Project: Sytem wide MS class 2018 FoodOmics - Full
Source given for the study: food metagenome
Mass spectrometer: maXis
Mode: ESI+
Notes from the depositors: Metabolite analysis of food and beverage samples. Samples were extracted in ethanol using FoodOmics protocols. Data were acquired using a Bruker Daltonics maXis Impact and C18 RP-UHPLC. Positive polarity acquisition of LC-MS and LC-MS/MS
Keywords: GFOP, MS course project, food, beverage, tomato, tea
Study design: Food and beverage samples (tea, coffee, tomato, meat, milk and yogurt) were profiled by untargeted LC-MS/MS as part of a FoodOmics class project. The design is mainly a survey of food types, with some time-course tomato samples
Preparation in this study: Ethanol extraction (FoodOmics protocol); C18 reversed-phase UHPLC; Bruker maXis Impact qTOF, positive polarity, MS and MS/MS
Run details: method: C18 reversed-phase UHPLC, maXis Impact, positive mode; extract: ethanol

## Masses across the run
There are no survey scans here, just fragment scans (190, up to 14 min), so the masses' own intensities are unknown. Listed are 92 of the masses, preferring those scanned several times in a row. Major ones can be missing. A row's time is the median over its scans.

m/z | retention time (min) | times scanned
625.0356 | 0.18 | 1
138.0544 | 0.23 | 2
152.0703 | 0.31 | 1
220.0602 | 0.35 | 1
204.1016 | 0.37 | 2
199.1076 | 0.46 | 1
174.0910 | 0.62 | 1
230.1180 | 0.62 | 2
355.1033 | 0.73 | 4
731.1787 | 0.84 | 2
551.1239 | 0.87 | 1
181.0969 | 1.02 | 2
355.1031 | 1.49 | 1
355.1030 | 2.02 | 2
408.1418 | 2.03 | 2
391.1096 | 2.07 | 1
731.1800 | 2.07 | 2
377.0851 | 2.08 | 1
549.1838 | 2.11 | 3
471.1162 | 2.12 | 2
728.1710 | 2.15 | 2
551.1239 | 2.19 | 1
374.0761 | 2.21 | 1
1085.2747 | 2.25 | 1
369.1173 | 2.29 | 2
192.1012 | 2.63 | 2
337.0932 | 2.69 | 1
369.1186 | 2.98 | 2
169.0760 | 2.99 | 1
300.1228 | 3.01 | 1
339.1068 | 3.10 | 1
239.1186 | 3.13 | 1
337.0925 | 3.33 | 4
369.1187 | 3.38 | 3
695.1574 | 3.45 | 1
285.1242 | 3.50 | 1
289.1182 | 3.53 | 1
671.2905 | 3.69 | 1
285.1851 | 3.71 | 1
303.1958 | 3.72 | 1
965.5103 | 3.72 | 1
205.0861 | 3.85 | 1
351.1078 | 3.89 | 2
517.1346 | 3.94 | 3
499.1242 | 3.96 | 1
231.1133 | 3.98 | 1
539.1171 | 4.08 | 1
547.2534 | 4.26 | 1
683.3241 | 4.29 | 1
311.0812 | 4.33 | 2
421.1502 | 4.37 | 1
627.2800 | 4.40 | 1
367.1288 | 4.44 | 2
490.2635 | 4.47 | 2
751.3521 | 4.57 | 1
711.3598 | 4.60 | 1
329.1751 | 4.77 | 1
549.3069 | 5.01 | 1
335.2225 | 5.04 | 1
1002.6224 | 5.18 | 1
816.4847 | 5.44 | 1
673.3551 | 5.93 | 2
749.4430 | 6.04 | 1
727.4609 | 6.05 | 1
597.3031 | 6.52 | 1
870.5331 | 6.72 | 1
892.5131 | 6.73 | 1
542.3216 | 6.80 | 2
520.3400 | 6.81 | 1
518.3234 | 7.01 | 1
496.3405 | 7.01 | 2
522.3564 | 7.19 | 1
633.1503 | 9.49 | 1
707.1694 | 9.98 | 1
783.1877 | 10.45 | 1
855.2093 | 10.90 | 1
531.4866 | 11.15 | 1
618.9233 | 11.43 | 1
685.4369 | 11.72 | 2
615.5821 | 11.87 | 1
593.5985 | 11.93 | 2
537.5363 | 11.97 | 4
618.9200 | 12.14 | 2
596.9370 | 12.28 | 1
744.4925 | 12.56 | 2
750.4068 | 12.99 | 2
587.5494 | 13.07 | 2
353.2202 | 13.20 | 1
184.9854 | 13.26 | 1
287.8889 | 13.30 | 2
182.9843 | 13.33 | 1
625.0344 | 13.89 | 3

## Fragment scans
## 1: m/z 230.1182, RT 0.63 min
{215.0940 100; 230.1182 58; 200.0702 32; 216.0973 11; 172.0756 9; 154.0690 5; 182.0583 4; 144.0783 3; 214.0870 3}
Ion C14H16NO2+, likely [M+H]+ of C14H15NO2; structure open.
Assigned peaks: 230.1182 C14H16NO2+ (precursor) | 215.0940 C13H13NO2+• | 200.0702 C12H10NO2+ | 172.0756 C11H10NO+

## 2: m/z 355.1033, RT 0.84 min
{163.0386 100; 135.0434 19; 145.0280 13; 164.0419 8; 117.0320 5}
Chlorogenic Acid, C16H18O9, [M+H]+, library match (level 2). SMILES OC(=O)C1(O)CC(O)C(O)C(OC(=O)C=Cc2ccc(O)c(O)c2)C1 Ambiguous: Cryptochlorogenic acid (O=C(C=Cc1ccc(O)c(O)c1)OC1C(O)CC(O)(C(=O)O)CC1O) fits too.
Assigned peaks: 163.0386 C9H7O3+ | 145.0280 C9H5O2+ | 135.0434 C8H7O2+ | 117.0320 C8H5O+

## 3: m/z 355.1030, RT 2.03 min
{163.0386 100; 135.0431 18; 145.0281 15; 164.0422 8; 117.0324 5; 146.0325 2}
Neutral formula C16H18O9 ([M+H]+); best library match Chlorogenic Acid, SMILES C(=O)(C=Cc1ccc(O)c(O)c1)OC1CC(O)(C(=O)O)CC(O)C1O. The spectrum does not separate it from Cryptochlorogenic acid (O=C(C=Cc1ccc(O)c(O)c1)OC1C(O)CC(O)(C(=O)O)CC1O).
Assigned peaks: 163.0386 C9H7O3+ | 145.0281 C9H5O2+ | 135.0431 C8H7O2+ | 117.0324 C8H5O+

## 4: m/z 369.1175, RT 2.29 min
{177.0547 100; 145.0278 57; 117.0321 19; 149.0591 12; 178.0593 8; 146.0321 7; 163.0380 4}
[M+H]+ of C17H20O9: 3-O-Feruloylquinic acid, COc1cc(C=CC(=O)OC2CC(O)(C(=O)O)CC(O)C2O)ccc1O, or an isomer much like it.
Candidates for C17H20O9 [M+H]+, with the chance of each: 3-O-Feruloylquinic acid, COc1cc(C=CC(=O)OC2CC(O)(C(=O)O)CC(O)C2O)ccc1O, p=38% | COc1ccc(C=CC(=O)OC2CC(O)(C(=O)O)CC(O)C2O)cc1O, p=8% | 4-Feruloylquinic acid, COc1cc(C=CC(=O)OC2C(O)CC(O)(C(=O)O)CC2O)ccc1O, p=4% | something else, p=50%
Assigned peaks: 177.0547 C10H9O3+ | 149.0591 C9H9O2+ | 145.0278 C9H5O2+ | 117.0321 C8H5O+

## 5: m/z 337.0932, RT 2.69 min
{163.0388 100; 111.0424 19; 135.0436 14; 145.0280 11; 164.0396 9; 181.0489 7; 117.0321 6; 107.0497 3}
Ion C16H17O8+, likely [M+H]+ of C16H16O8; structure open. Likely class: Cinnamic acids and derivatives.
Candidates for C16H16O8 [M+H]+, with the chance of each: Dactylifric acid, O=C(C=Cc1ccc(O)c(O)c1)OC1C=C(C(=O)O)CC(O)C1O, p=14% | 3-Caffeoylquinic acid lactone, O=C(C=Cc1ccc(O)c(O)c1)OC1CC2(O)CC(OC2=O)C1O, p=9% | 4-o-caffeoylshikimic acid, O=C(C=Cc1ccc(O)c(O)c1)OC1C(O)C=C(C(=O)O)CC1O, p=7% | O=C(C=Cc1ccc(O)c(O)c1)OC12CC(O)C(O)C(C1)OC2=O, p=5% | something else, p=65%
Assigned peaks: 181.0489 C9H9O4+ | 163.0388 C9H7O3+ | 145.0280 C9H5O2+ | 135.0436 C8H7O2+ | 117.0321 C8H5O+

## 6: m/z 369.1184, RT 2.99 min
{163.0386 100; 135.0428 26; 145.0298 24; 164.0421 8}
Ion C17H21O9+, likely [M+H]+ of C17H20O9; structure open.
Assigned peaks: 163.0386 C9H7O3+ | 135.0428 C8H7O2+

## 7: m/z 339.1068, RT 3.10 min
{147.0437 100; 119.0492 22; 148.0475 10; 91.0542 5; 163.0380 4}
Tentatively 4-P-Coumaroylquinic acid, O=C(C=Cc1ccc(O)cc1)OC1C(O)CC(O)(C(=O)O)CC1O or a related isomer (C16H18O8, [M+H]+).
Assigned peaks: 147.0437 C9H7O2+ | 119.0492 C8H7O+ | 91.0542 C7H7+

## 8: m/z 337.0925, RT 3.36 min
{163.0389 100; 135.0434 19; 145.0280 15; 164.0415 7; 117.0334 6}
Ion C16H17O8+, likely [M+H]+ of C16H16O8; structure open.
Candidates for C16H16O8 [M+H]+, with the chance of each: Dactylifric acid, O=C(C=Cc1ccc(O)c(O)c1)OC1C=C(C(=O)O)CC(O)C1O, p=14% | 3-Caffeoylquinic acid lactone, O=C(C=Cc1ccc(O)c(O)c1)OC1CC2(O)CC(OC2=O)C1O, p=9% | 4-o-caffeoylshikimic acid, O=C(C=Cc1ccc(O)c(O)c1)OC1C(O)C=C(C(=O)O)CC1O, p=7% | O=C(C=Cc1ccc(O)c(O)c1)OC12CC(O)C(O)C(C1)OC2=O, p=5% | something else, p=65%
Assigned peaks: 163.0389 C9H7O3+ | 145.0280 C9H5O2+ | 135.0434 C8H7O2+ | 117.0334 C8H5O+

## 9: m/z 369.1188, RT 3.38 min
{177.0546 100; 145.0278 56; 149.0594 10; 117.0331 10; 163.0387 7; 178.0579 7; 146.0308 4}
[M+H]+ of C17H20O9: 3-O-Feruloylquinic acid, COc1cc(C=CC(=O)OC2CC(O)(C(=O)O)CC(O)C2O)ccc1O, or an isomer much like it.
Candidates for C17H20O9 [M+H]+, with the chance of each: 3-O-Feruloylquinic acid, COc1cc(C=CC(=O)OC2CC(O)(C(=O)O)CC(O)C2O)ccc1O, p=35% | COc1ccc(C=CC(=O)OC2CC(O)(C(=O)O)CC(O)C2O)cc1O, p=8% | 4-Feruloylquinic acid, COc1cc(C=CC(=O)OC2C(O)CC(O)(C(=O)O)CC2O)ccc1O, p=4% | something else, p=53%
Assigned peaks: 177.0546 C10H9O3+ | 163.0387 C9H7O3+ | 149.0594 C9H9O2+ | 145.0278 C9H5O2+ | 117.0331 C8H5O+

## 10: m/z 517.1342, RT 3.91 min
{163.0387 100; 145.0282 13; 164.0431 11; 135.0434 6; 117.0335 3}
[M+H]+ of C25H24O12: Isochlorogenic acid A, O=C(C=Cc1ccc(O)c(O)c1)OC1CC(O)(C(=O)O)CC(OC(=O)C=Cc2ccc(O)c(O)c2)C1O, or an isomer much like it.
Candidates for C25H24O12 [M+H]+, with the chance of each: Isochlorogenic acid A, O=C(C=Cc1ccc(O)c(O)c1)OC1CC(O)(C(=O)O)CC(OC(=O)C=Cc2ccc(O)c(O)c2)C1O, p=42% | 3,4-di-O-caffeoylquinic acid, O=C(C=Cc1ccc(O)c(O)c1)OC1CC(O)(C(=O)O)CC(O)C1OC(=O)C=Cc1ccc(O)c(O)c1, p=17% | Cynarin, O=C(C=Cc1ccc(O)c(O)c1)OC1CC(OC(=O)C=Cc2ccc(O)c(O)c2)(C(=O)O)CC(O)C1O, p=13% | 1,4-Dicaffeoylquinic acid, O=C(C=Cc1ccc(O)c(O)c1)OC1C(O)CC(OC(=O)C=Cc2ccc(O)c(O)c2)(C(=O)O)CC1O, p=6% | something else, p=22%
Assigned peaks: 163.0387 C9H7O3+ | 145.0282 C9H5O2+ | 135.0434 C8H7O2+

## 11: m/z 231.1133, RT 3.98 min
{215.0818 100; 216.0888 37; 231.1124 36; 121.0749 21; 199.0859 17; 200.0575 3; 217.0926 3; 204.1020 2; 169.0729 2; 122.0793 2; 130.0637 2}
Ion C13H15N2O2+, likely [M+H]+ of C13H14N2O2; structure open.
Candidates for C13H14N2O2 [M+H]+, with the chance of each: 2-methoxy-4-[(E)-2-(5-methyl-1H-pyrazol-3-yl)ethenyl]phenol, COc1cc(C=Cc2cc(C)[nH]n2)ccc1O, p=8% | 3-methoxy-4-[(E)-2-(5-methyl-1H-pyrazol-3-yl)ethenyl]phenol, COc1cc(O)ccc1C=Cc1cc(C)[nH]n1, p=5% | 2-methoxy-5-[2-(5-methyl-1H-pyrazol-3-yl)ethenyl]phenol, COc1ccc(C=Cc2cc(C)[nH]n2)cc1O, p=4% | something else, p=83%
Assigned peaks: 231.1124 C13H15N2O2+ (precursor) | 216.0888 C12H12N2O2+• | 215.0818 C12H11N2O2+ | 199.0859 C12H11N2O+ | 121.0749 C7H9N2+

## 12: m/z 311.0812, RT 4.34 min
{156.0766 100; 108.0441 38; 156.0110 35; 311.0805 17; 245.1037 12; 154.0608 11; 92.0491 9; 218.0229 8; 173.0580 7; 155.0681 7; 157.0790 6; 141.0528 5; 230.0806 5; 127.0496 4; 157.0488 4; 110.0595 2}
Likely Sulfadimethoxine, COc1cc(NS(=O)(=O)c2ccc(N)cc2)nc(OC)n1 (C12H14N4O4S, [M+H]+).
Candidates for C12H14N4O4S [M+H]+, with the chance of each: Sulfadimethoxine, COc1cc(NS(=O)(=O)c2ccc(N)cc2)nc(OC)n1, p=79% | sulphamoprine, COc1cc(OC)nc(NS(=O)(=O)c2ccc(N)cc2)n1, p=9% | Sulfadoxine, COc1ncnc(NS(=O)(=O)c2ccc(N)cc2)c1OC, p=5% | something else, p=7%
Assigned peaks: 311.0805 C12H15N4O4S+ (precursor) | 245.1037 C12H13N4O2+ | 218.0229 C6H8N3O4S+ from *S(=O)(=O)Nc1cc(OC)nc(OC)n1 | 156.0766 C6H10N3O2+ from *Nc1cc(OC)nc(OC)n1 | 156.0110 C6H6NO2S+ from *S(=O)(=O)c1ccc(N)cc1 | 154.0608 C6H8N3O2+ from *Nc1cc(OC)nc(OC)n1 | 127.0496 C5H7N2O2+ | 108.0441 C6H6NO+ | 92.0491 C6H6N+ from *c1ccc(N)cc1

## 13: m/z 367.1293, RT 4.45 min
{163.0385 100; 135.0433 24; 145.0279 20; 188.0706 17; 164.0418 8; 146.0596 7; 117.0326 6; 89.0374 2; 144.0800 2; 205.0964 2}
Neutral formula C20H18N2O5 ([M+H]+); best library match N-Caffeoyltryptophan, SMILES O=C(C=Cc1ccc(O)c(O)c1)NC(Cc1c[nH]c2ccccc12)C(=O)O.
Assigned peaks: 205.0964 C11H13N2O2+ from *NC(Cc1c[nH]c2ccccc12)C(=O)O | 188.0706 C11H10NO2+ from *C(Cc1c[nH]c2ccccc12)C(=O)O | 163.0385 C9H7O3+ caffeoyl acylium | 146.0596 C9H8NO+ | 145.0279 C9H5O2+ | 144.0800 C10H10N+ | 135.0433 C8H7O2+ from *C=Cc1ccc(O)c(O)c1 | 117.0326 C8H5O+ | 89.0374 C7H5+

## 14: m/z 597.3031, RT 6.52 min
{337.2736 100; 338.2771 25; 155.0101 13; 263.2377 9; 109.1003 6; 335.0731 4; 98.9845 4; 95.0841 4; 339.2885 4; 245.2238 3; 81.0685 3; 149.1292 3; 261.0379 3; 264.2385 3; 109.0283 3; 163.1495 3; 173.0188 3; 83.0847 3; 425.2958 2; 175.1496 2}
A weak lead: LPI 18:2, C27H49O12P, [M+H]+.
Assigned peaks: 337.2736 C21H37O3+ | 263.2377 C18H31O+ | 155.0101 C3H8O5P+ | 109.1003 C8H13+

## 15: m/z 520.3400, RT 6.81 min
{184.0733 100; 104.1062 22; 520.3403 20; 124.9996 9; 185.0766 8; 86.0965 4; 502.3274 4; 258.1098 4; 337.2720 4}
LPC 18:2, C26H50NO7P, [M+H]+; lysophosphatidylcholine by its class-specific fragments.
Assigned peaks: 520.3403 C26H51NO7P+ (precursor) | 502.3274 C26H49NO6P+ | 184.0733 C5H15NO4P+ | 124.9996 C2H6O4P+ | 104.1062 C5H14NO+ | 86.0965 C5H12N+

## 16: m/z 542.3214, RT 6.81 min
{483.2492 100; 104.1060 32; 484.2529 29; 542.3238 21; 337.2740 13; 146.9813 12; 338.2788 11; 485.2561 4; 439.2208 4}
Comes out with scan 15, and together they fit one molecule, C26H50NO7P, as [M+H]+ there and [M+Na]+ here. So this ion is probably C26H50NNaO7P+.
Assigned peaks: 542.3238 C26H50NNaO7P+ (precursor) | 483.2492 C23H41NaO7P+ | 337.2740 C21H37O3+ | 146.9813 C2H5NaO4P+ | 104.1060 C5H14NO+

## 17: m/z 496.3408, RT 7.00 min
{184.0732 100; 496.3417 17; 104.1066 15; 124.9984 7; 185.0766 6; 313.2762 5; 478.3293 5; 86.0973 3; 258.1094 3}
Fragments are those of a lysophosphatidylcholine. Mass fits LPC 16:0, C24H50NO7P, as [M+H]+.
Assigned peaks: 496.3417 C24H51NO7P+ (precursor) | 478.3293 C24H49NO6P+ | 184.0732 C5H15NO4P+ | 124.9984 C2H6O4P+ | 104.1066 C5H14NO+

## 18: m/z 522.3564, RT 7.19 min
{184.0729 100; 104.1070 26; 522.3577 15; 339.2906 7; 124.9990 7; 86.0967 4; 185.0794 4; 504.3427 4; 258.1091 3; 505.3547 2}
lysophosphatidylcholine; LPC 18:1; C26H52NO7P; [M+H]+.
Assigned peaks: 522.3577 C26H53NO7P+ (precursor) | 185.0794 C9H13O4+ | 184.0729 C5H15NO4P+ | 124.9990 C2H6O4P+ | 104.1070 C5H14NO+ | 86.0967 C5H12N+

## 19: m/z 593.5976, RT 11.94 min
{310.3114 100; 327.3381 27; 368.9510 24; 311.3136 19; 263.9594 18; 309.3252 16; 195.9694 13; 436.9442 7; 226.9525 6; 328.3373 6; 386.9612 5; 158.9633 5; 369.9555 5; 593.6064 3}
[M+H]+ of C38H76N2O2; probably CCCCCCCCCCCCCCCCCC(=O)NCCNC(=O)CCCCCCCCCCCCCCCCC or a near isomer. Likely class: Fatty Acyls.
Assigned peaks: 327.3381 C20H43N2O+ | 310.3114 C20H40NO+ | 309.3252 C20H41N2+

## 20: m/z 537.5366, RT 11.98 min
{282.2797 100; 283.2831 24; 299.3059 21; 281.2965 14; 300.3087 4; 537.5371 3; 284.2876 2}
Tentatively N-[2-(hexadecanoylamino)ethyl]hexadecanamide, CCCCCCCCCCCCCCCC(=O)NCCNC(=O)CCCCCCCCCCCCCCC or a related isomer (C34H68N2O2, [M+H]+).
Assigned peaks: 537.5371 C34H69N2O2+ (precursor) | 299.3059 C18H39N2O+ | 282.2797 C18H36NO+

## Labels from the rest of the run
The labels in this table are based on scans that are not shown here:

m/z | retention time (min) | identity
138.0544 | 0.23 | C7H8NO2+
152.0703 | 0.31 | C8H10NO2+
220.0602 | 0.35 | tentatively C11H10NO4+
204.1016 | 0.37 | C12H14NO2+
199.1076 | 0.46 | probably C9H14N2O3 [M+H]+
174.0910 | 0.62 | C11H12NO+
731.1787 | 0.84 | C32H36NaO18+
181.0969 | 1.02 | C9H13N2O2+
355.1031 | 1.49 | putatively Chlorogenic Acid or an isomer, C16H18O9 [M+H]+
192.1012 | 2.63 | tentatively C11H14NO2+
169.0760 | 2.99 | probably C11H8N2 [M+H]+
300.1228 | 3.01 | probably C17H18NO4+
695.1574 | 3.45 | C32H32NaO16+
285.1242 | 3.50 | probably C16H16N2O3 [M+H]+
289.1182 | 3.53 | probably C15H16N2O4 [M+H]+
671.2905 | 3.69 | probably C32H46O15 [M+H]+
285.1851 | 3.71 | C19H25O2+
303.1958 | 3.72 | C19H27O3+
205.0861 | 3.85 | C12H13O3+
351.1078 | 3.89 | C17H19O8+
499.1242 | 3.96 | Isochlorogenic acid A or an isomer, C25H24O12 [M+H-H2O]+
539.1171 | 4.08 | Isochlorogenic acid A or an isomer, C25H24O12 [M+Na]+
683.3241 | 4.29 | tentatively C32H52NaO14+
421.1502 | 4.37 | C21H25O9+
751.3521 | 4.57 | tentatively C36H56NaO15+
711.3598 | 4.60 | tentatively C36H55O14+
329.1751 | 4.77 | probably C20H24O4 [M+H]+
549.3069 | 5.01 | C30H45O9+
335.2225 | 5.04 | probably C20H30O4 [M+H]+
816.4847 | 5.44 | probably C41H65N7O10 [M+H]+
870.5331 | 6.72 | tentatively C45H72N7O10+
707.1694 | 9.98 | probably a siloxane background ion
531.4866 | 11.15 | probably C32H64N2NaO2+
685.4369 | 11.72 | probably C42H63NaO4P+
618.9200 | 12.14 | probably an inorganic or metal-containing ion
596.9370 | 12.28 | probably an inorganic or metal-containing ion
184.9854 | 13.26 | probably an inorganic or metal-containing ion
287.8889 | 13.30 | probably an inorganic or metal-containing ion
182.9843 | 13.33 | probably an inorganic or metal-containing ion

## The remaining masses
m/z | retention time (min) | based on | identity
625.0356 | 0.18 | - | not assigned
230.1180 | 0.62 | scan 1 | probably C14H15NO2 [M+H]+
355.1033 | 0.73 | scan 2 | putatively Chlorogenic Acid or an isomer, C16H18O9 [M+H]+
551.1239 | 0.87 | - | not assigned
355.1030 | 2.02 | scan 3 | putatively Chlorogenic Acid or an isomer, C16H18O9 [M+H]+
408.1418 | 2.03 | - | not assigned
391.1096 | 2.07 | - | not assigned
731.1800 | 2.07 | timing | probably [2M+Na]+ of the molecule that gives 355.1030 (putatively Chlorogenic Acid or an isomer)
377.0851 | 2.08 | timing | probably [M+Na]+ of the molecule that gives 355.1030 (putatively Chlorogenic Acid or an isomer)
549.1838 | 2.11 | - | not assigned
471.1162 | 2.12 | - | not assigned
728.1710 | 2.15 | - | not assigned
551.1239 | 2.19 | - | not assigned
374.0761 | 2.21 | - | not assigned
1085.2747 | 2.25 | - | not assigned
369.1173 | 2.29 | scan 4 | 3-O-Feruloylquinic acid or an isomer, C17H20O9 [M+H]+
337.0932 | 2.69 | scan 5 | probably C16H16O8 [M+H]+
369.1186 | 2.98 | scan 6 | probably C17H20O9 [M+H]+
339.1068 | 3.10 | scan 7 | tentatively 4-P-Coumaroylquinic acid or an isomer, C16H18O8 [M+H]+
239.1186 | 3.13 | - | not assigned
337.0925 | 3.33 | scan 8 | probably C16H16O8 [M+H]+
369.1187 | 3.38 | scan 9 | 3-O-Feruloylquinic acid or an isomer, C17H20O9 [M+H]+
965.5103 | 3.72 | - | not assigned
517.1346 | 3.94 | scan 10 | Isochlorogenic acid A or an isomer, C25H24O12 [M+H]+
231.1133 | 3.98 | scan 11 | probably C13H14N2O2 [M+H]+
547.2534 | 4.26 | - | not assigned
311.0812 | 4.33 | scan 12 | likely Sulfadimethoxine, C12H14N4O4S [M+H]+, often an added standard
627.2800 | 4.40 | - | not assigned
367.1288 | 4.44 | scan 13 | putatively N-Caffeoyltryptophan, C20H18N2O5 [M+H]+
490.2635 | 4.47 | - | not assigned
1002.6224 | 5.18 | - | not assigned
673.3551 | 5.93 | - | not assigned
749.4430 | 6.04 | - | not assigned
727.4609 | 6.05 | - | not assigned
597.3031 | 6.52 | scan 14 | tentatively LPI 18:2, C27H49O12P [M+H]+
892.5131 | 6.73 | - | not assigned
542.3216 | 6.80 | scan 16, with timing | probably [M+Na]+ of the molecule that gives 520.3400 (LPC 18:2)
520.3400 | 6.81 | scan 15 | LPC 18:2, C26H50NO7P [M+H]+
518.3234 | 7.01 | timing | probably [M+Na]+ of the molecule that gives 496.3405 (LPC 16:0)
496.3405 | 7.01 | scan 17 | LPC 16:0, C24H50NO7P [M+H]+
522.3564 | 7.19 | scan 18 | LPC 18:1, C26H52NO7P [M+H]+
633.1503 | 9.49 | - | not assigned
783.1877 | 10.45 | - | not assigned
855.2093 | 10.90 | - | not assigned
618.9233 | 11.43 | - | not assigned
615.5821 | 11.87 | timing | probably [M+Na]+ of the molecule that gives 593.5985 (C38H76N2O2), usually a lab contaminant
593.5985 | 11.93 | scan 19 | likely CCCCCCCCCCCCCCCCCC(=O)NCCNC(=O)CCCCCCCCCCCCCCCCC or an isomer, C38H76N2O2 [M+H]+, usually a lab contaminant
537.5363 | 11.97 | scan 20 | tentatively N-[2-(hexadecanoylamino)ethyl]hexadecanamide or an isomer, C34H68N2O2 [M+H]+, usually a lab contaminant
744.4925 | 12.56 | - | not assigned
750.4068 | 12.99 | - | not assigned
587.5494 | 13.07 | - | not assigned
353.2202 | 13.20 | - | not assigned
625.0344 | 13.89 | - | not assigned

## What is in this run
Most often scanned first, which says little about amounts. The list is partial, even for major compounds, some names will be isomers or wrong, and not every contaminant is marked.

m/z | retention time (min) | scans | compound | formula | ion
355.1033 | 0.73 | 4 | putatively Chlorogenic Acid or an isomer | C16H18O9 | [M+H]+
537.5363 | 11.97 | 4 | tentatively N-[2-(hexadecanoylamino)ethyl]hexadecanamide or an isomer, usually a lab contaminant | C34H68N2O2 | [M+H]+
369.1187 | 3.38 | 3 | 3-O-Feruloylquinic acid or an isomer | C17H20O9 | [M+H]+
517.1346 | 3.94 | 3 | Isochlorogenic acid A or an isomer | C25H24O12 | [M+H]+
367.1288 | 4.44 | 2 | putatively N-Caffeoyltryptophan | C20H18N2O5 | [M+H]+
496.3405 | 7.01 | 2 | LPC 16:0 | C24H50NO7P | [M+H]+
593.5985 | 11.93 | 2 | likely CCCCCCCCCCCCCCCCCC(=O)NCCNC(=O)CCCCCCCCCCCCCCCCC or an isomer, usually a lab contaminant | C38H76N2O2 | [M+H]+
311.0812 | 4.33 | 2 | likely Sulfadimethoxine, often an added standard | C12H14N4O4S | [M+H]+
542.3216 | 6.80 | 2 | LPC 18:2 | C26H50NO7P | probably [M+Na]+
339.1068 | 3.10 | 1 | tentatively 4-P-Coumaroylquinic acid or an isomer | C16H18O8 | [M+H]+
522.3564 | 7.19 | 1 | LPC 18:1 | C26H52NO7P | [M+H]+
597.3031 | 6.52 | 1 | tentatively LPI 18:2 | C27H49O12P | [M+H]+